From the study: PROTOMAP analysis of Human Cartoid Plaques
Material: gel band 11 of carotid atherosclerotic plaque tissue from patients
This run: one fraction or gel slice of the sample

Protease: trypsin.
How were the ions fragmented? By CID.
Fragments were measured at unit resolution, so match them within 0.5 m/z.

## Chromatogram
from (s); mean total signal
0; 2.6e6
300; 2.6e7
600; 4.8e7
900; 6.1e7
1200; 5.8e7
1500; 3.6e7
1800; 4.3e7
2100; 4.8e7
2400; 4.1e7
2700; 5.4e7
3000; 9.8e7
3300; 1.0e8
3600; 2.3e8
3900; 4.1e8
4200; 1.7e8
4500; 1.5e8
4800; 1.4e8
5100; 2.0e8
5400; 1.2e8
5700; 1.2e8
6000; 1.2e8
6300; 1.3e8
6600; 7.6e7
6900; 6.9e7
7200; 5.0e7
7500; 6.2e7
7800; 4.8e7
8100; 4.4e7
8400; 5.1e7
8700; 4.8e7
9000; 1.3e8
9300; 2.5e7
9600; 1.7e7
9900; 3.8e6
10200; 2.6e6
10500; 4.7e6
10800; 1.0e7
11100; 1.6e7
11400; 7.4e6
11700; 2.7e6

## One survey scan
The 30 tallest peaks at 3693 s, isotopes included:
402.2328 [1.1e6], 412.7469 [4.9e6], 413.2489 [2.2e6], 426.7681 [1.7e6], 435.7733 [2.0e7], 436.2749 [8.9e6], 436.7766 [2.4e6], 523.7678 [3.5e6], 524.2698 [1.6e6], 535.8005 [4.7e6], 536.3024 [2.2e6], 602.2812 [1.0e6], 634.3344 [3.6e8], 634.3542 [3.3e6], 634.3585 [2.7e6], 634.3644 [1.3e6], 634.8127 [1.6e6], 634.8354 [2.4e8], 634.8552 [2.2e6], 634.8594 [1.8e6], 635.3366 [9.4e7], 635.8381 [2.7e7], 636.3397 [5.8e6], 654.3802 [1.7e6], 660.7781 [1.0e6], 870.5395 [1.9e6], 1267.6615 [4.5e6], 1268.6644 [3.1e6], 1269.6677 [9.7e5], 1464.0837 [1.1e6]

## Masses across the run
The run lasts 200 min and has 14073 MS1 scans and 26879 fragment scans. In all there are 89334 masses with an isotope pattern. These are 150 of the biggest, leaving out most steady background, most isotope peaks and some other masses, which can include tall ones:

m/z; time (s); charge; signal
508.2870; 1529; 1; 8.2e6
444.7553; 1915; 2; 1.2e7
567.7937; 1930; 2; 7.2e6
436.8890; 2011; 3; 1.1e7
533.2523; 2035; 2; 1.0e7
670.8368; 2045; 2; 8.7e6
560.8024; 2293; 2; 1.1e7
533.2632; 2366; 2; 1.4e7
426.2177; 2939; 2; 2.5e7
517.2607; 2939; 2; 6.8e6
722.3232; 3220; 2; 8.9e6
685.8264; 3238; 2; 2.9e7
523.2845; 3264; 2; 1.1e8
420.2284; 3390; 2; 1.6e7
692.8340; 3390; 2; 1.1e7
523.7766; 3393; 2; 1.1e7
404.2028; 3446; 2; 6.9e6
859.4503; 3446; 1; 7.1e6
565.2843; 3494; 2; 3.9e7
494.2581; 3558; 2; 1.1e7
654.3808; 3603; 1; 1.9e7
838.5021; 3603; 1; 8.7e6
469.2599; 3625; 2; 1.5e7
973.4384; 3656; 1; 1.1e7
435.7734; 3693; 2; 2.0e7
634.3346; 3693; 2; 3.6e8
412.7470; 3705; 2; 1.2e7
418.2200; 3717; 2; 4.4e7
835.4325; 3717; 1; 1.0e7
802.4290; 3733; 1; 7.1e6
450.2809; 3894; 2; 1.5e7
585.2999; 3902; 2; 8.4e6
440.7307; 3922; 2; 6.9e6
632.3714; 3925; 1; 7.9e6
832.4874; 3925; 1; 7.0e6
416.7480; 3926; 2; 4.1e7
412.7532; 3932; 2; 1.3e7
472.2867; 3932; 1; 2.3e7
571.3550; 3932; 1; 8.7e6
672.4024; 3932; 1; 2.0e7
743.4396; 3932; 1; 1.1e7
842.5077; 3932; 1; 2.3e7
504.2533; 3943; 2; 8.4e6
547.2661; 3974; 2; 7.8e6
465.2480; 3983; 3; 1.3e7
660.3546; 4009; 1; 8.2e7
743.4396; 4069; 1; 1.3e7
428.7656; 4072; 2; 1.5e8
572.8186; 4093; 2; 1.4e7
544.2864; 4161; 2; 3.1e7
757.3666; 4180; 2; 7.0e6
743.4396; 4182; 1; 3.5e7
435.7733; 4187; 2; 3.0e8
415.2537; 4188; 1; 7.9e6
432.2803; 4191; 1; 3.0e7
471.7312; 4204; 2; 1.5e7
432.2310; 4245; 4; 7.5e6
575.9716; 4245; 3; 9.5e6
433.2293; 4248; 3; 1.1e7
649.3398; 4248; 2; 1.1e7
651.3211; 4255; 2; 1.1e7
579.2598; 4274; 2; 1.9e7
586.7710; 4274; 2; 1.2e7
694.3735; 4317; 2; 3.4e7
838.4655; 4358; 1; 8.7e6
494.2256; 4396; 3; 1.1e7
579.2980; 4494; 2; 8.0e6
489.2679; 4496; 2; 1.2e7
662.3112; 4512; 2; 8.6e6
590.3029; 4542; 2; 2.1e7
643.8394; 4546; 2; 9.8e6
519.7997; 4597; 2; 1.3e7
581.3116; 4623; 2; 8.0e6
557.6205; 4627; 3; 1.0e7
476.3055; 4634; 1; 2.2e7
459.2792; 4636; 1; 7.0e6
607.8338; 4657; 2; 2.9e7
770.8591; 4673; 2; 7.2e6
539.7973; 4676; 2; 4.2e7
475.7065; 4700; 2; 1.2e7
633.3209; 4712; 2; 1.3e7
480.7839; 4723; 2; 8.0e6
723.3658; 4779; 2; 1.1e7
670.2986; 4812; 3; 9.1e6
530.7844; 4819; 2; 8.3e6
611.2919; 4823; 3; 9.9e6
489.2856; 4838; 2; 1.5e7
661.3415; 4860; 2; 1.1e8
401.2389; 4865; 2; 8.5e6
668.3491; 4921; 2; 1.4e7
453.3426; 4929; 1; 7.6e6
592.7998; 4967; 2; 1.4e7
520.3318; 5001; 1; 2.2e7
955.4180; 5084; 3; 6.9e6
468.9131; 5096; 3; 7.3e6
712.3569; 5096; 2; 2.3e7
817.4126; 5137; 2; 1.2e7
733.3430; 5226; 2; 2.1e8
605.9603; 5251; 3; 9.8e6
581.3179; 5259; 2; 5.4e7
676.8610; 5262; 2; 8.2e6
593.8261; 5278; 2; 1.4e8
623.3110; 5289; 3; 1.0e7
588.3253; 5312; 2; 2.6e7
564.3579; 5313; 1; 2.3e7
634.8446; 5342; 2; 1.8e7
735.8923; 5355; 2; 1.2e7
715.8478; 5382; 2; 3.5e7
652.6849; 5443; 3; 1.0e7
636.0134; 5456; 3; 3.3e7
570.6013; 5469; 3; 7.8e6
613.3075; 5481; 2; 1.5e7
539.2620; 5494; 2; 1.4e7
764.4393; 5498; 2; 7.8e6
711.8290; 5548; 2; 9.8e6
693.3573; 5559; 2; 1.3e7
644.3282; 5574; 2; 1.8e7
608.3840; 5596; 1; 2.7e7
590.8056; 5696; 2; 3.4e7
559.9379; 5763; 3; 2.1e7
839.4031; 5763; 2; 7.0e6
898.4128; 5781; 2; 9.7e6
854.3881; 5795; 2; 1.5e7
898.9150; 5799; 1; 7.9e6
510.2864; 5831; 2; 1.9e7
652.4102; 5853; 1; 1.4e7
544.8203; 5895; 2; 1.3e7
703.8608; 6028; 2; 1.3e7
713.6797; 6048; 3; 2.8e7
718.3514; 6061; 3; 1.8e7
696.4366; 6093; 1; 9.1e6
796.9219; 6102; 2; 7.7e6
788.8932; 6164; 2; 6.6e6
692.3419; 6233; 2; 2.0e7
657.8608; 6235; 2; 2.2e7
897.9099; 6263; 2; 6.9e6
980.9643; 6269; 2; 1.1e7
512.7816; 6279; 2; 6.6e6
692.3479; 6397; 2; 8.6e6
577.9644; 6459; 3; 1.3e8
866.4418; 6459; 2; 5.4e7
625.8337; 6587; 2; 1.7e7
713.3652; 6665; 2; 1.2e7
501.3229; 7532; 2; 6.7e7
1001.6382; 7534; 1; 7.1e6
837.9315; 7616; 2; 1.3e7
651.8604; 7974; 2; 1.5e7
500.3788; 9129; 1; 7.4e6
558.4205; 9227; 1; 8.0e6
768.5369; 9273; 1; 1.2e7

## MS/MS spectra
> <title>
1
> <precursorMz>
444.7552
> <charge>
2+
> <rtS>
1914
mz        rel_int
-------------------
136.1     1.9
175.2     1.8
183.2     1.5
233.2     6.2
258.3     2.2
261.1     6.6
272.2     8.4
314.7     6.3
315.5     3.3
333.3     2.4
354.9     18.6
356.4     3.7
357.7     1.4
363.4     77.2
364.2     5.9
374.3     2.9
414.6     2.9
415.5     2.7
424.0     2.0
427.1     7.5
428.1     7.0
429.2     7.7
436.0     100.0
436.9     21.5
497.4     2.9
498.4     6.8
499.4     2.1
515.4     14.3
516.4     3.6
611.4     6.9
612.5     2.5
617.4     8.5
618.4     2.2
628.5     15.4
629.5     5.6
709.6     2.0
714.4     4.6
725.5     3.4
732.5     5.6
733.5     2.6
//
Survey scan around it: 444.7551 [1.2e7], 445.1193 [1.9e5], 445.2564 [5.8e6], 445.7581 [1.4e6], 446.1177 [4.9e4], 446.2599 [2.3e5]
Interpretation: YPISRPR (confident)
Annotated peaks: 175.2 = y1, 233.2 = a2, 258.3 = y4^2, 261.1 = b2, 272.2 = y2, 314.7 = y5^2, 356.4 = b3-H2O, 363.4 = y6^2, 374.3 = b3, 436.0 = p-H2O^2, 497.4 = y4-H2O, 515.4 = y4, 516.4 = y4 13C, 611.4 = y5-NH3, 612.5 = y5-NH3 13C, 617.4 = b5, 618.4 = b5 13C, 628.5 = y5, 629.5 = y5 13C, 714.4 = b6, 725.5 = y6

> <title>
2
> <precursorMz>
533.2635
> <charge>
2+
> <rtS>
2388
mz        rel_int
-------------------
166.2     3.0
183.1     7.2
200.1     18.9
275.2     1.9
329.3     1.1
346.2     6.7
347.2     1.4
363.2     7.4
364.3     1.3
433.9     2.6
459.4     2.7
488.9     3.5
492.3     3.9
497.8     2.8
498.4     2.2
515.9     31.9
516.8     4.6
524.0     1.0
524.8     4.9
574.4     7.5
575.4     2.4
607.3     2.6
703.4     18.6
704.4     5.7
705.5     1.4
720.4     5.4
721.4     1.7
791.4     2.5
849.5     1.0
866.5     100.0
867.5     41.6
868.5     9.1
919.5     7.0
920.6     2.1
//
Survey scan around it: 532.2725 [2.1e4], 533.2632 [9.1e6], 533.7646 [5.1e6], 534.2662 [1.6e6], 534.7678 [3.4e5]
Interpretation: AQYEDIAQK (confident)
Annotated peaks: 183.1 = b2-NH3, 200.1 = b2, 275.2 = y2, 363.2 = b3, 364.3 = b3 13C, 433.9 = y7^2, 459.4 = y4, 488.9 = y8-H2O^2, 492.3 = b4, 497.8 = y8^2, 574.4 = y5, 575.4 = y5 13C, 607.3 = b5, 703.4 = y6, 704.4 = y6 13C, 720.4 = b6, 721.4 = b6 13C, 791.4 = b7, 849.5 = y7-NH3, 866.5 = y7, 867.5 = y7 13C, 919.5 = b8, 920.6 = b8 13C

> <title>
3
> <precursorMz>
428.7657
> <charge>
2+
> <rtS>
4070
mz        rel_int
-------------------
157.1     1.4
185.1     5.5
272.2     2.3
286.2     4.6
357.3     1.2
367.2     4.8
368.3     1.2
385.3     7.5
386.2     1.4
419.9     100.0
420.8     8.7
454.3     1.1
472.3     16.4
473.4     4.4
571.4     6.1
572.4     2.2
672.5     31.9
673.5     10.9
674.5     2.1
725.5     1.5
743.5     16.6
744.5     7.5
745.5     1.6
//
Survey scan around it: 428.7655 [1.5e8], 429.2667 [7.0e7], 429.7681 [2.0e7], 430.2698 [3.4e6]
Interpretation: VTIASLPR (likely)
Annotated peaks: 157.1 = y1-H2O, 272.2 = y2, 286.2 = a3, 419.9 = p-H2O^2, 472.3 = y4 or b5

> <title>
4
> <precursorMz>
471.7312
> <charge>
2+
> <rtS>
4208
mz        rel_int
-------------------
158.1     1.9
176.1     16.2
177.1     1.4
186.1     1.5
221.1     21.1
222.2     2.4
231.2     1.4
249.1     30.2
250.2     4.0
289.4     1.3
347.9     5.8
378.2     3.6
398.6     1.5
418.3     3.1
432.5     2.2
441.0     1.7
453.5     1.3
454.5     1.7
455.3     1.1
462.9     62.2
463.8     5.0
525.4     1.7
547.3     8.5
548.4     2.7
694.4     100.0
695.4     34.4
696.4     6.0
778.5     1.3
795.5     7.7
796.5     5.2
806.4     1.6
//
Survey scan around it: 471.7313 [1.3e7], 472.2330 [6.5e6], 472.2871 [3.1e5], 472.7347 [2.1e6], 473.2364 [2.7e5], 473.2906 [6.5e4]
Interpretation: FTFEEAAK (confident)
Annotated peaks: 221.1 = a2, 231.2 = b2-H2O, 249.1 = b2, 347.9 = y6^2, 378.2 = b3-H2O, 418.3 = y4, 462.9 = p-H2O^2, 547.3 = y5, 548.4 = y5 13C, 694.4 = y6, 695.4 = y6 13C, 795.5 = y7, 796.5 = b7

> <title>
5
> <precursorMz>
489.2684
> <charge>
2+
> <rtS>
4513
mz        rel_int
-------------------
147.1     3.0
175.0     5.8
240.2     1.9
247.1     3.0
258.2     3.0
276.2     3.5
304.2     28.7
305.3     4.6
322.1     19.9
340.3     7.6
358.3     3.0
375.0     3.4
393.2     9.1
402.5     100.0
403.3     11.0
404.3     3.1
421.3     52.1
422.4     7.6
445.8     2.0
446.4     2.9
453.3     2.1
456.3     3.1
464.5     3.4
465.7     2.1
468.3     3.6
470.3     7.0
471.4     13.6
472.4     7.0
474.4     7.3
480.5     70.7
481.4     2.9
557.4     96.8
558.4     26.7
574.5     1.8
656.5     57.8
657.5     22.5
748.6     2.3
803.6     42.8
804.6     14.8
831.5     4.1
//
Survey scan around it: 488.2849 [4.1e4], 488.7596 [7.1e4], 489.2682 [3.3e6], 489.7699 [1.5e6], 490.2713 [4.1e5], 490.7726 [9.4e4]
Interpretation: SSFVAPLEK (confident)
Annotated peaks: 175.0 = b2, 258.2 = y2-H2O, 276.2 = y2, 304.2 = b3-H2O, 322.1 = b3, 393.2 = y7-H2O^2 or a4, 402.5 = y7^2, 421.3 = b4, 422.4 = b4 13C, 445.8 = y8^2, 468.3 = y4-H2O, 474.4 = b5-H2O, 480.5 = p-H2O^2, 557.4 = y5, 558.4 = y5 13C, 656.5 = y6, 657.5 = y6 13C, 803.6 = y7, 804.6 = y7 13C, 831.5 = b8

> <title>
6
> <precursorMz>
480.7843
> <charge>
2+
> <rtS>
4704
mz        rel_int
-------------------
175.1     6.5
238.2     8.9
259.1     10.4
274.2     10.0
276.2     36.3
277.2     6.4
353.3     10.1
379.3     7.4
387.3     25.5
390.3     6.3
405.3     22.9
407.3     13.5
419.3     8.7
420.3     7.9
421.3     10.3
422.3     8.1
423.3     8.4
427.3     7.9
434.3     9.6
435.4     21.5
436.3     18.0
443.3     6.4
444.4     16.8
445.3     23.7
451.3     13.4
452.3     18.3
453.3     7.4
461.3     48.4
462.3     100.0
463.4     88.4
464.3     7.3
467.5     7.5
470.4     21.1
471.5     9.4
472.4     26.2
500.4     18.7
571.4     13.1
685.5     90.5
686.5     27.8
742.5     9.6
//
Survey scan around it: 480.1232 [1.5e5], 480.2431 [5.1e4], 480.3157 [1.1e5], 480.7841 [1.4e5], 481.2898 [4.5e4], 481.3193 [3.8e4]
Interpretation: FQNALLVR (likely) or FQNALIVR (unlikely)
Annotated peaks, taking the likeliest candidate: 175.1 = y1, 259.1 = b2-NH3, 274.2 = y2, 276.2 = b2, 387.3 = y3, 390.3 = b3, 407.3 = y7^2, 443.3 = b4-H2O, 461.3 = b4, 500.4 = y4, 571.4 = y5, 685.5 = y6, 686.5 = y6 13C

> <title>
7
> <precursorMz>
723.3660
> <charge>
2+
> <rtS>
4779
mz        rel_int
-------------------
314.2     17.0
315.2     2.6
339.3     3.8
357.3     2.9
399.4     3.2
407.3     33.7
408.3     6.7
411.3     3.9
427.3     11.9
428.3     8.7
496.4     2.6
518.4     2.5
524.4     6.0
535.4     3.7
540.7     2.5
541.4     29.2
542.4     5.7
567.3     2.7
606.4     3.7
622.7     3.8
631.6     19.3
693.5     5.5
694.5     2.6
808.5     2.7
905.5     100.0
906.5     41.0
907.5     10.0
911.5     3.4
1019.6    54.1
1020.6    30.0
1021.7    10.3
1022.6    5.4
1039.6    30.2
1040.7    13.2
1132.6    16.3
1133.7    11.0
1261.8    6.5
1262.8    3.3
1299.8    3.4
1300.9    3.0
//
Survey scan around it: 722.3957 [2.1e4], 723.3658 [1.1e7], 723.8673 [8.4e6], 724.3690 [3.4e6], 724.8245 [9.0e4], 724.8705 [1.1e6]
Interpretation: AIEINPDSAQPYK (confident)
Annotated peaks: 314.2 = b3, 399.4 = a4, 407.3 = y3, 408.3 = y3 13C, 427.3 = b4, 518.4 = y4-NH3, 524.4 = b5-NH3, 535.4 = y4, 541.4 = b5, 542.4 = b5 13C, 606.4 = y5, 631.6 = y11^2, 693.5 = y6, 694.5 = y6 13C, 808.5 = y7, 905.5 = y8, 906.5 = y8 13C, 911.5 = b9, 1019.6 = y9, 1020.6 = y9 13C, 1039.6 = b10, 1040.7 = b10 13C, 1132.6 = y10, 1133.7 = y10 13C, 1261.8 = y11, 1262.8 = y11 13C, 1299.8 = b12, 1300.9 = b12 13C

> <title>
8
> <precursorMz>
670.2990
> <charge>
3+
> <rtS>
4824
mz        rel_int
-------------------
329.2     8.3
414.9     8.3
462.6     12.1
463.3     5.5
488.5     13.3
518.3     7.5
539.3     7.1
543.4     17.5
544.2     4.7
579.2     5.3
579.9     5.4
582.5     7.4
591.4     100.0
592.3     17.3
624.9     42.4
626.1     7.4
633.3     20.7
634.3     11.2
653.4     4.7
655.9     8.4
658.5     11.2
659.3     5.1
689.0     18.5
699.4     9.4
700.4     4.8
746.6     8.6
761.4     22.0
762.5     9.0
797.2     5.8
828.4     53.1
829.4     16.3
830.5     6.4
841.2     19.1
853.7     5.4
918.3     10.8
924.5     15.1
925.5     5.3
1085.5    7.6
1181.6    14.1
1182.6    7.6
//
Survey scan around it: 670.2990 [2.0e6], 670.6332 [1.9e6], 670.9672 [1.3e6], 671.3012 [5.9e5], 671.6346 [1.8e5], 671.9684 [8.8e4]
Interpretation: DGRPLC[Carbamidomethyl]EPC[Carbamidomethyl]YQDTLER (confident)
Annotated peaks: 329.2 = b3, 414.9 = b7^2, 518.3 = y4, 539.3 = b5, 543.4 = b9^2, 582.5 = y9-H2O^2, 591.4 = y9^2, 624.9 = b10^2, 633.3 = y5, 634.3 = y5 13C, 655.9 = y10^2, 689.0 = b11^2, 699.4 = b6, 700.4 = b6 13C, 746.6 = b12^2, 761.4 = y6, 762.5 = y6 13C, 797.2 = b13^2, 828.4 = b7, 829.4 = b7 13C, 841.2 = y13^2, 853.7 = b14^2, 918.3 = b15^2, 924.5 = y7, 1085.5 = b9, 1181.6 = y9, 1182.6 = y9 13C

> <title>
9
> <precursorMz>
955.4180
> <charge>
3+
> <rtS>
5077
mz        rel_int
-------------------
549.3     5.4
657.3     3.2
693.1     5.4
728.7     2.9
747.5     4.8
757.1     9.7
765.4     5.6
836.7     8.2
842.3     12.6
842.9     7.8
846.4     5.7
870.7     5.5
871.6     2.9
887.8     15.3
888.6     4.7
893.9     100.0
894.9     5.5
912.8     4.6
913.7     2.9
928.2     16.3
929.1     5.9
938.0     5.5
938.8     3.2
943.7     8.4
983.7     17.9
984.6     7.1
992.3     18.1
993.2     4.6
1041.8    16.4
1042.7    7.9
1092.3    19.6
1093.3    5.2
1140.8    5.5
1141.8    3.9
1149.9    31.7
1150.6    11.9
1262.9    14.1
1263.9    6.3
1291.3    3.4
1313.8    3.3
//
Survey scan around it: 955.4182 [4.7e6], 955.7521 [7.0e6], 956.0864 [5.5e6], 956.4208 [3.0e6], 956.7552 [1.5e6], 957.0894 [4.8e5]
Interpretation: EGPGPEDTVQDNLGAAGAEEEQEEHQK (probable)
Annotated peaks: 549.3 = b6-H2O, 657.3 = y11^2, 757.1 = y14^2, 765.4 = b8-H2O, 842.3 = y23^3, 870.7 = y16^2, 928.2 = y17^2, 992.3 = y18^2 or b10-H2O, 1041.8 = y19^2, 1092.3 = y20^2, 1149.9 = y21^2, 1262.9 = y23^2, 1291.3 = y24^2

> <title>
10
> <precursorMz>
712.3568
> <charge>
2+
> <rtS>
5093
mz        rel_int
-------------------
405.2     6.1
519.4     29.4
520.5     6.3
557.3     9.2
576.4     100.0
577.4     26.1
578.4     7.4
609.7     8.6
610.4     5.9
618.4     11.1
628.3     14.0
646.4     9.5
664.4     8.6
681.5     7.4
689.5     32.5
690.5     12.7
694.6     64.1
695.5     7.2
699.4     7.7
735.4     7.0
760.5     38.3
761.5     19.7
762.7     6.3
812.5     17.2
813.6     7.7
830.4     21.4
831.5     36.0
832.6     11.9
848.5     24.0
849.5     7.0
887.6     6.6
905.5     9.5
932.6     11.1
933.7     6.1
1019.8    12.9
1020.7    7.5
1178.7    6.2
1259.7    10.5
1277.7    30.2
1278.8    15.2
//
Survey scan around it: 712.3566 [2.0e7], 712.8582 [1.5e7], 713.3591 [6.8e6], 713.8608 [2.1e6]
Interpretation: STSESTAALGC[Carbamidomethyl]LVK (confident)
Annotated peaks: 405.2 = b4, 519.4 = y4, 520.5 = y4 13C, 576.4 = y5, 577.4 = y5 13C, 618.4 = y12^2, 646.4 = b7-H2O, 664.4 = b7, 689.5 = y6, 690.5 = y6 13C, 735.4 = b8, 760.5 = y7, 761.5 = y7 13C, 830.4 = b9-H2O, 831.5 = y8, 832.6 = y8 13C, 848.5 = b9, 849.5 = b9 13C, 887.6 = b10-H2O, 905.5 = b10, 932.6 = y9, 933.7 = y9 13C, 1019.8 = y10, 1020.7 = y10 13C, 1178.7 = b12, 1259.7 = b13-H2O, 1277.7 = b13, 1278.8 = b13 13C

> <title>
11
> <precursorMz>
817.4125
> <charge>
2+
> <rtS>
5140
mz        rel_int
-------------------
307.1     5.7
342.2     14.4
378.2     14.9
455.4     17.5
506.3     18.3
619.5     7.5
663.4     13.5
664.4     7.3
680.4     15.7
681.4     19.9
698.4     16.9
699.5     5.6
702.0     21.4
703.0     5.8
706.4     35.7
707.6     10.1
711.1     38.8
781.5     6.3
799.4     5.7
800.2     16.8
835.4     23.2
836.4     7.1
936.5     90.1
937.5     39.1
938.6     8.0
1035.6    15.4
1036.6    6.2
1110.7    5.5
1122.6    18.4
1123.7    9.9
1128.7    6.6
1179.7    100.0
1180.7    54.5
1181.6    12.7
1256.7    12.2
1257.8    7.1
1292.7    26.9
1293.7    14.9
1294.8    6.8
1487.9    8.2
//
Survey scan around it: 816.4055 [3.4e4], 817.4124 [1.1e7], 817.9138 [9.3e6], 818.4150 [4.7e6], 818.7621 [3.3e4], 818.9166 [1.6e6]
Interpretation: VNQIGSVTESLQAC[Carbamidomethyl]K (likely) or VNQIGSVTESIQAC[Carbamidomethyl]K (unlikely)
Annotated peaks, taking the likeliest candidate: 307.1 = y2, 342.2 = b3, 378.2 = y3, 455.4 = b4, 506.3 = y4, 619.5 = y5, 680.4 = b7-H2O, 681.4 = b7-NH3, 698.4 = b7, 699.5 = b7 13C, 702.0 = y13-H2O^2, 706.4 = y6, 707.6 = y6 13C, 711.1 = y13^2, 781.5 = b8-H2O, 799.4 = b8, 835.4 = y7, 836.4 = y7 13C, 936.5 = y8, 937.5 = y8 13C, 1035.6 = y9, 1036.6 = y9 13C, 1110.7 = b11-H2O, 1122.6 = y10, 1123.7 = y10 13C, 1128.7 = b11, 1179.7 = y11, 1180.7 = y11 13C, 1256.7 = b12, 1257.8 = b12 13C, 1292.7 = y12, 1293.7 = y12 13C, 1487.9 = b14

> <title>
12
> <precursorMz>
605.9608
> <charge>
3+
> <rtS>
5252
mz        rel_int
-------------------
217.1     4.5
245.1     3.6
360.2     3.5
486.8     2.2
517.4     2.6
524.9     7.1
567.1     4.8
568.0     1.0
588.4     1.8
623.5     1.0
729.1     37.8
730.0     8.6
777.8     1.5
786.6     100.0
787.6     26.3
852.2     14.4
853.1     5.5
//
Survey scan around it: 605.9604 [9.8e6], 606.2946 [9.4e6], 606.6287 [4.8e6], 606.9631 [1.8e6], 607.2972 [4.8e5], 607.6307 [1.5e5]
Interpretation: IMDPNIVGSEHYDVAR (probable)
Annotated peaks: 217.1 = a2, 245.1 = b2, 360.2 = b3, 517.4 = y9^2, 524.9 = y14^3, 567.1 = y10^2, 729.1 = y13^2, 786.6 = y14^2, 852.2 = y15^2

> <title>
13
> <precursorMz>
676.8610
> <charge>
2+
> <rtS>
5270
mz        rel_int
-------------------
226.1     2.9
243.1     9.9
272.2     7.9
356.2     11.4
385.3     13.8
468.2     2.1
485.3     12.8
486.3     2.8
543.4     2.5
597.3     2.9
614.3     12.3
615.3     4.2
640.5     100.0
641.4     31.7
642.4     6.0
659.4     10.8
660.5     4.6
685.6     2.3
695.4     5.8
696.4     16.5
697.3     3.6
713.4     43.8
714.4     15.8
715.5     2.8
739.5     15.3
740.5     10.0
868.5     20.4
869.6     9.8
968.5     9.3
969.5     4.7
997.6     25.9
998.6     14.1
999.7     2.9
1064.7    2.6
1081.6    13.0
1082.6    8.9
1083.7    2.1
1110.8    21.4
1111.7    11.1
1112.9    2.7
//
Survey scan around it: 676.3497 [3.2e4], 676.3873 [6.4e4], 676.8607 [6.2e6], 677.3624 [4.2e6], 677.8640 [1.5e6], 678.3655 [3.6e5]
Interpretation: NQLEEVPSALPR (confident)
Annotated peaks: 226.1 = b2-NH3, 243.1 = b2, 272.2 = y2, 356.2 = b3, 385.3 = y3, 468.2 = b4-NH3, 485.3 = b4, 486.3 = b4 13C, 543.4 = y5, 597.3 = b5-NH3, 614.3 = b5, 615.3 = b5 13C, 640.5 = y6, 641.4 = y6 13C, 695.4 = b6-H2O, 696.4 = b6-NH3, 697.3 = b6-NH3 13C, 713.4 = b6, 714.4 = b6 13C, 739.5 = y7, 868.5 = y8, 869.6 = y8 13C, 968.5 = b9, 969.5 = b9 13C, 997.6 = y9, 998.6 = y9 13C, 1064.7 = b10-NH3, 1081.6 = b10, 1082.6 = b10 13C, 1110.8 = y10, 1111.7 = y10 13C

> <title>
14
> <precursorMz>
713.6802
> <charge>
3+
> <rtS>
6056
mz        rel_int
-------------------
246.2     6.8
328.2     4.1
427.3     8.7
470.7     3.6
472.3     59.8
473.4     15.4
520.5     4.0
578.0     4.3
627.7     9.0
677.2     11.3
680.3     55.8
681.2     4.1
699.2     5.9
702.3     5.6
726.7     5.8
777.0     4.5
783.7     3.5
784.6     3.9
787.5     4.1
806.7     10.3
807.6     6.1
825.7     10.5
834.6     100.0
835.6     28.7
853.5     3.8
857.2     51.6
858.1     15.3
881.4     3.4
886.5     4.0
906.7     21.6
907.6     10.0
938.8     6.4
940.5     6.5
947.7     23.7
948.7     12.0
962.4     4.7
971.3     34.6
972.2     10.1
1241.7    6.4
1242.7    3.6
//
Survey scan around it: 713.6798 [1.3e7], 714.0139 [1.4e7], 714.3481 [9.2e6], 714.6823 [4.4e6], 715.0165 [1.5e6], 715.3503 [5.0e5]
Interpretation: TPEVTC[Carbamidomethyl]VVVDVSHEDPEVK (confident)
Annotated peaks: 246.2 = y2, 328.2 = b3, 427.3 = b4, 470.7 = y8^2, 472.3 = y4, 473.4 = y4 13C, 520.5 = y9^2, 578.0 = y10^2, 627.7 = y11^2, 677.2 = y12^2, 680.3 = y18^3, 726.7 = y13^2, 777.0 = b14^2, 787.5 = b7, 806.7 = y14^2, 825.7 = b15-H2O^2, 834.6 = b15^2, 853.5 = y7, 857.2 = y15^2, 886.5 = b8, 906.7 = y16^2, 940.5 = y8, 947.7 = b17^2, 971.3 = y17^2

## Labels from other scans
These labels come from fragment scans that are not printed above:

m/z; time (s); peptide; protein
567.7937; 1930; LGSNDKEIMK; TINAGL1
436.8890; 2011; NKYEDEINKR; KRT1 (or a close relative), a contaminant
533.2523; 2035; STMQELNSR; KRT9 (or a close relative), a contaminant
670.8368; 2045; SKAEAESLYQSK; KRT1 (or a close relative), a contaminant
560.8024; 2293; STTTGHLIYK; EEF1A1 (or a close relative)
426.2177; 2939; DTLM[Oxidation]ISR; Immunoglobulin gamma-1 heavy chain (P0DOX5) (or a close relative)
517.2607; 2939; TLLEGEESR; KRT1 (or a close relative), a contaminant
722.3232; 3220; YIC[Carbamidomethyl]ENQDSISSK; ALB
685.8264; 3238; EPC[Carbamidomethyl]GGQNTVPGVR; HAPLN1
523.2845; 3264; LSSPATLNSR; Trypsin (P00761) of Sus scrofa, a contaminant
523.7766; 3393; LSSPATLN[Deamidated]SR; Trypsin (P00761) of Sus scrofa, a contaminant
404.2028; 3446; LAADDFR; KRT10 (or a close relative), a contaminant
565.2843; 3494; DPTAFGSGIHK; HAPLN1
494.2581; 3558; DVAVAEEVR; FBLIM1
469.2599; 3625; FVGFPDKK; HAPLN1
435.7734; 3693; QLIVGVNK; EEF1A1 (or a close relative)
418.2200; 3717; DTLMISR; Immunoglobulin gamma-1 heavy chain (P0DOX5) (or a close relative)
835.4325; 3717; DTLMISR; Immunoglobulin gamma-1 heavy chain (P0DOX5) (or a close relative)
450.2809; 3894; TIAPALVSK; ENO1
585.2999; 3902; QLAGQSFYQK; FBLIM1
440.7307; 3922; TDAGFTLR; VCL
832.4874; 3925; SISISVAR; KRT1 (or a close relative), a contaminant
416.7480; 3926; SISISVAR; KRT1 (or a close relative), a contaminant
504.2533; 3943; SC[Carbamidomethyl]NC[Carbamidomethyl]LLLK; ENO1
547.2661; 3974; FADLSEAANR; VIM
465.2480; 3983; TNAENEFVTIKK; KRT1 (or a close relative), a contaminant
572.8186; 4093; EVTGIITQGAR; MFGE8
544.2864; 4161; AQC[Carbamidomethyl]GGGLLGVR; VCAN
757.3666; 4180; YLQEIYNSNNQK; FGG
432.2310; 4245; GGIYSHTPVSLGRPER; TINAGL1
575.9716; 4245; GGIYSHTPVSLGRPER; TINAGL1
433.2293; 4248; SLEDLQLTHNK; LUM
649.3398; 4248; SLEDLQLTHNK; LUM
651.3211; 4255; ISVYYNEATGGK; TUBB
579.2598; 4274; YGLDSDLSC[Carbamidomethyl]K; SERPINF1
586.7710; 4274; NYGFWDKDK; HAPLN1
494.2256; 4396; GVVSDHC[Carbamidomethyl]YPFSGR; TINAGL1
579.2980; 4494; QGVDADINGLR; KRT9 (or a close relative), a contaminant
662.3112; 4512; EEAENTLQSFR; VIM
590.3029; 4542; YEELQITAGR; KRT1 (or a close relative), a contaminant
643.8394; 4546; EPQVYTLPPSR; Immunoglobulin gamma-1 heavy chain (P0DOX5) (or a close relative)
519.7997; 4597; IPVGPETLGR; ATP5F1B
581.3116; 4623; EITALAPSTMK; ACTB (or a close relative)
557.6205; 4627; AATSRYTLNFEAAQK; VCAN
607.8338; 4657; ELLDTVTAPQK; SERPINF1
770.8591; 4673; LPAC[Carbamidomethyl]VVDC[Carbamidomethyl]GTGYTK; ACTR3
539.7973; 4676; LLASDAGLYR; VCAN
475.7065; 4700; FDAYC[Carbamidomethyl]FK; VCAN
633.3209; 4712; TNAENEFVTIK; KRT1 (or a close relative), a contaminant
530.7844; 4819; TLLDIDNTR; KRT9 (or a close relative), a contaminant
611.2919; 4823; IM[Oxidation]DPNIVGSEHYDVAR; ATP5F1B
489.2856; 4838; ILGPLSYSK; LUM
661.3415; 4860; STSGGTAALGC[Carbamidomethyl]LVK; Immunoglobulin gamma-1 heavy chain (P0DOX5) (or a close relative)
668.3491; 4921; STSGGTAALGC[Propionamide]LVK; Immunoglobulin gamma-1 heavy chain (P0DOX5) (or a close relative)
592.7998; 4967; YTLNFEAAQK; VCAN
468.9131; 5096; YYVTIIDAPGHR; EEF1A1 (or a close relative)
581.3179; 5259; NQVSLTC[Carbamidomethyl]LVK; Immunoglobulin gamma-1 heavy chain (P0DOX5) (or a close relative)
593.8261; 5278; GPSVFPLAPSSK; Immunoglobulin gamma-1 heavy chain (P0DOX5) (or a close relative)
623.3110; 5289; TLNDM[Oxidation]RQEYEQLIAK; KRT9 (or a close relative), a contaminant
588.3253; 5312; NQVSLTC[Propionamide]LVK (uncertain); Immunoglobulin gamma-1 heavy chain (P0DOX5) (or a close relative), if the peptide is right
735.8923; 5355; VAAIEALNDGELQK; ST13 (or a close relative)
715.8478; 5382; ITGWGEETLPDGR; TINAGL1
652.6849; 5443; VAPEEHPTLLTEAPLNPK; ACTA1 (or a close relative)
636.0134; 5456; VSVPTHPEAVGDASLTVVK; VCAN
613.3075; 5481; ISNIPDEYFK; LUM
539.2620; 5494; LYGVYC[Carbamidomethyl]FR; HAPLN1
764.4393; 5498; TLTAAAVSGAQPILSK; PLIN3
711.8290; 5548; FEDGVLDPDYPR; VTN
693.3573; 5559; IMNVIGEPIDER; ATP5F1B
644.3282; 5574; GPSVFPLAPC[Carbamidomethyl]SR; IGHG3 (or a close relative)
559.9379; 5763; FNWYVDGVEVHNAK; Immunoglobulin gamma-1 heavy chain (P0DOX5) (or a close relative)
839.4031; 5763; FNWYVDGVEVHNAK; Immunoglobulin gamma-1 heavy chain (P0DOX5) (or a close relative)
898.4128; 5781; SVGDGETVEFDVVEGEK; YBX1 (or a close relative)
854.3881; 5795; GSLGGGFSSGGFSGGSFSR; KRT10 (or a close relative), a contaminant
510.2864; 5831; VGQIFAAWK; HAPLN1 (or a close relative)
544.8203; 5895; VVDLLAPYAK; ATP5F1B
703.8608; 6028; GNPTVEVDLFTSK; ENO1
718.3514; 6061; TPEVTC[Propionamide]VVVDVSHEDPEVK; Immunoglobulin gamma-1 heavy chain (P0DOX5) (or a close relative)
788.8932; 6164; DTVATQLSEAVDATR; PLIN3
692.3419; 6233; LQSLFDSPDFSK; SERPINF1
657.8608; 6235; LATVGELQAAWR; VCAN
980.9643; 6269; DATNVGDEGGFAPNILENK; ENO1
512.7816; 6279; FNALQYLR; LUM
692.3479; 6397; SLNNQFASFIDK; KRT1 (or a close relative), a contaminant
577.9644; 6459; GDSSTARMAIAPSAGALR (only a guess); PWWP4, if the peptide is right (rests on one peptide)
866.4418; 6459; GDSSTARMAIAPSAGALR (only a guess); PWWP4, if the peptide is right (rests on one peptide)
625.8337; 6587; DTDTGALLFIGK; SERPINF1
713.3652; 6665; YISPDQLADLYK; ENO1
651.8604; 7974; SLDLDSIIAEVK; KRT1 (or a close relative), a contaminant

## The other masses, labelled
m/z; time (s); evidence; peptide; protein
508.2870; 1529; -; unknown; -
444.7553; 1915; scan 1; YPISRPR; HAPLN1
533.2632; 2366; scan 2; AQYEDIAQK; KRT1 (or a close relative), a contaminant
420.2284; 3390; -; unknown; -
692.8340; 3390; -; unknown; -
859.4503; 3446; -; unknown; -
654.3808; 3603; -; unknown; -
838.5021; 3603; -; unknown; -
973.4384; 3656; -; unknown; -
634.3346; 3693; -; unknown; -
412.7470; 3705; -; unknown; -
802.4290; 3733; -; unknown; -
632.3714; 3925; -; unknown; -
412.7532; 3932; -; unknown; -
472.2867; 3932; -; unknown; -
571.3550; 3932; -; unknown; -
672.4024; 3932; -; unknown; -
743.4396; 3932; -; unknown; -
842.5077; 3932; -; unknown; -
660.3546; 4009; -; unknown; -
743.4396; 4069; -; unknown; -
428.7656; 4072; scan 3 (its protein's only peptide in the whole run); VTIASLPR (uncertain); IRAG2, if the peptide is right (rests on one peptide)
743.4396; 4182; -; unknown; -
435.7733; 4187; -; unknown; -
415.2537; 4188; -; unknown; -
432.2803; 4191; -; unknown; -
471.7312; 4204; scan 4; FTFEEAAK; VCAN
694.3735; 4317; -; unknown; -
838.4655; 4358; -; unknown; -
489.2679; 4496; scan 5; SSFVAPLEK; SERPINF1
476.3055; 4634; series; likely a PEG-type polymer or detergent, in a series with steps of C2H4O; -
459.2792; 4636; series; likely a PEG-type polymer or detergent, in a series with steps of C2H4O; -
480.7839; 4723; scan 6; FQNALLVR (I or L uncertain); ALB
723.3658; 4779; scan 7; AIEINPDSAQPYK; ST13 (or a close relative)
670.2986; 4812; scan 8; DGRPLC[Carbamidomethyl]EPC[Carbamidomethyl]YQDTLER; FBLIM1
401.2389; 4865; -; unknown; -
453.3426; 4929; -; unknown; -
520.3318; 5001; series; likely a PEG-type polymer or detergent, in a series with steps of C2H4O; -
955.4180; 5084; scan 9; EGPGPEDTVQDNLGAAGAEEEQEEHQK; LSP1
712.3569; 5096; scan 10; STSESTAALGC[Carbamidomethyl]LVK; IGHG2 (or a close relative)
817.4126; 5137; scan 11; VNQIGSVTESLQAC[Carbamidomethyl]K (I or L uncertain); ENO1 (or a close relative)
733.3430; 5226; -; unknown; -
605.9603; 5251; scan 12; IMDPNIVGSEHYDVAR; ATP5F1B
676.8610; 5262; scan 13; NQLEEVPSALPR; PRELP
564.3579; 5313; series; likely a PEG-type polymer or detergent, in a series with steps of C2H4O; -
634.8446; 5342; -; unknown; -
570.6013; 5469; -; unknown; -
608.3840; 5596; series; likely a PEG-type polymer or detergent, in a series with steps of C2H4O; -
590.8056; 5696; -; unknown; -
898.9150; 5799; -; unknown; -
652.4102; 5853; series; likely a PEG-type polymer or detergent, in a series with steps of C2H4O; -
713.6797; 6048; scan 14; TPEVTC[Carbamidomethyl]VVVDVSHEDPEVK; Immunoglobulin gamma-1 heavy chain (P0DOX5) (or a close relative)
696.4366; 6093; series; likely a PEG-type polymer or detergent, in a series with steps of C2H4O; -
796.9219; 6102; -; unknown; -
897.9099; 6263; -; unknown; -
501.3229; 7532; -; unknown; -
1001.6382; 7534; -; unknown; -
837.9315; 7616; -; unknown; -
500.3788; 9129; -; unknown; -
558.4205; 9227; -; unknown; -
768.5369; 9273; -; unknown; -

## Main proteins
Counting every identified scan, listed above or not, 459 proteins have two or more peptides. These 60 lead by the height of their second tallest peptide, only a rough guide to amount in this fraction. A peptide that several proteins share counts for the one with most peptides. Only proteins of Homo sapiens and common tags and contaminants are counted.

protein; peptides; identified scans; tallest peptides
Immunoglobulin gamma-1 heavy chain (P0DOX5); 24; 165; 1.4e8 1.1e8 7.6e7
Trypsin (P00761, Sus scrofa), a common contaminant; 23; 75; 2.9e8 1.1e8 4.3e6
Versican core protein (VCAN, P13611); 20; 77; 4.2e7 3.3e7 3.1e7
Hyaluronan and proteoglycan link protein 1 (HAPLN1, P10915); 25; 104; 3.9e7 2.9e7 2.0e7
Elongation factor 1-alpha 1 (EEF1A1, P68104) (or a close relative); 23; 68; 5.2e7 2.8e7 2.0e7
Keratin, type II cytoskeletal 1 (KRT1, P04264), a common contaminant; 63; 259; 4.1e7 2.5e7 2.5e7
Pigment epithelium-derived factor (SERPINF1, P36955); 18; 50; 2.9e7 2.0e7 1.9e7
Lumican (LUM, P51884); 12; 54; 1.5e7 1.5e7 1.3e7
ATP synthase F(1) complex subunit beta, mitochondrial (ATP5F1B, P06576); 23; 112; 1.8e7 1.4e7 1.3e7
Alpha-enolase (ENO1, P06733); 23; 115; 1.5e7 1.3e7 1.2e7
Immunoglobulin heavy constant gamma 2 (IGHG2, P01859) (or a close relative); 3; 13; 2.3e7 1.2e7 1.5e5
Tubulointerstitial nephritis antigen-like (TINAGL1, Q9GZM7); 21; 127; 3.5e7 1.1e7 9.5e6
Hsc70-interacting protein (ST13, P50502) (or a close relative); 10; 45; 1.2e7 1.1e7 6.3e6
Keratin, type I cytoskeletal 10 (KRT10, P13645), a common contaminant; 45; 126; 1.5e7 1.0e7 6.9e6
Keratin, type I cytoskeletal 9 (KRT9, P35527), a common contaminant; 35; 110; 1.0e7 1.0e7 8.3e6
Polyadenylate-binding protein 2 (PABPN1, Q86U42); 8; 19; 1.2e7 9.9e6 8.7e5
Vitronectin (VTN, P04004); 16; 49; 1.0e7 9.8e6 4.0e6
Y-box-binding protein 1 (YBX1, P67809); 15; 47; 1.0e7 9.7e6 4.3e6
Filamin-binding LIM protein 1 (FBLIM1, Q8WUP2); 25; 102; 1.1e7 9.1e6 8.4e6
Albumin (ALB, P02768); 42; 171; 9.9e6 8.9e6 8.0e6
Vimentin (VIM, P08670); 30; 111; 8.6e6 7.8e6 6.3e6
Perilipin-3 (PLIN3, O60664); 19; 70; 7.8e6 6.6e6 5.7e6
Actin-related protein 3 (ACTR3, P61158); 17; 72; 7.2e6 6.4e6 4.5e6
Actin, alpha skeletal muscle (ACTA1, P68133) (or a close relative); 5; 14; 1.0e7 6.2e6 4.0e6
Actin, cytoplasmic 1 (ACTB, P60709); 15; 70; 8.0e6 6.1e6 5.8e6
Tubulin beta chain (TUBB, P07437); 3; 15; 1.1e7 6.0e6 1.0e6
Fibrinogen gamma chain (FGG, P02679); 24; 73; 7.0e6 5.9e6 5.3e6
Dynactin subunit 2 (DCTN2, Q13561); 16; 51; 8.9e6 5.8e6 5.7e6
Lactadherin (MFGE8, Q08431); 17; 52; 1.4e7 5.5e6 5.3e6
Alpha-1-antitrypsin (SERPINA1, P01009); 21; 62; 6.5e6 5.4e6 5.4e6
Keratin, type II cytoskeletal 2 epidermal (KRT2, P35908), a common contaminant; 40; 90; 6.2e6 4.8e6 3.9e6
Protein disulfide-isomerase A6 (PDIA6, Q15084); 10; 30; 5.1e6 4.8e6 2.9e6
PDZ and LIM domain protein 7 (PDLIM7, Q9NR12); 13; 55; 7.4e6 4.7e6 3.5e6
Prolargin (PRELP, P51888); 13; 48; 8.2e6 4.7e6 2.5e6
CCN family member 3 (CCN3, P48745); 14; 77; 5.0e6 4.4e6 4.1e6
Thioredoxin domain-containing protein 5 (TXNDC5, Q8NBS9); 13; 43; 5.8e6 4.4e6 2.8e6
Mimecan (OGN, P20774); 9; 20; 5.9e6 4.4e6 3.0e6
Lymphocyte-specific protein 1 (LSP1, P33241); 15; 70; 6.9e6 4.3e6 4.1e6
Tubulin beta-4B chain (TUBB4B, P68371) (or a close relative); 20; 82; 6.1e6 4.0e6 3.7e6
Septin-7 (SEPTIN7, Q16181); 19; 59; 4.4e6 3.9e6 2.9e6
Eukaryotic initiation factor 4A-I (EIF4A1, P60842); 16; 40; 3.7e6 3.6e6 1.9e6
Tropomyosin beta chain (TPM2, P07951); 25; 62; 6.3e6 3.5e6 2.5e6
Ribonuclease inhibitor (RNH1, P13489); 13; 22; 3.3e6 3.3e6 2.3e6
Serum amyloid P-component (APCS, P02743); 7; 17; 3.5e6 3.2e6 2.8e6
EGF-containing fibulin-like extracellular matrix protein 1 (EFEMP1, Q12805); 16; 71; 5.1e6 3.1e6 2.8e6
Heterogeneous nuclear ribonucleoprotein H (HNRNPH1, P31943); 12; 51; 3.3e6 3.1e6 1.9e6
Immunoglobulin heavy variable 3-74 (IGHV3-74, A0A0B4J1X5); 6; 17; 5.6e6 3.0e6 4.5e5
Talin-1 (TLN1, Q9Y490); 39; 97; 3.4e6 2.9e6 2.0e6
cAMP-dependent protein kinase type I-alpha regulatory subunit (PRKAR1A, P10644); 20; 51; 3.1e6 2.8e6 2.5e6
Dihydrolipoyllysine-residue succinyltransferase component of 2-oxoglutarate dehydrogenase complex, mitochondrial (DLST, P36957); 7; 16; 3.0e6 2.8e6 9.7e5
Scaffold protein ILK (ILK, Q13418); 18; 89; 2.8e6 2.5e6 2.5e6
Keratin, type I cytoskeletal 14 (KRT14, P02533), a common contaminant; 25; 56; 3.1e6 2.3e6 1.7e6
Gamma-enolase (ENO2, P09104); 12; 29; 2.4e6 2.2e6 1.5e6
Caveolae-associated protein 1 (CAVIN1, Q6NZI2); 15; 60; 2.2e6 2.1e6 1.8e6
Immunoglobulin heavy constant gamma 3 (IGHG3, P01860) (or a close relative); 3; 43; 1.8e7 2.1e6 5.7e5
Rho GTPase-activating protein 1 (ARHGAP1, Q07960); 11; 17; 2.1e6 2.1e6 1.8e6
Myosin light polypeptide 6 (MYL6, P60660); 9; 15; 4.0e6 2.1e6 1.4e6
Procollagen C-endopeptidase enhancer 1 (PCOLCE, Q15113); 12; 47; 2.7e6 1.9e6 1.7e6
Latent-transforming growth factor beta-binding protein 2 (LTBP2, Q14767); 12; 37; 3.2e6 1.9e6 1.8e6
26S proteasome non-ATPase regulatory subunit 4 (PSMD4, P55036); 11; 24; 2.3e6 1.9e6 1.9e6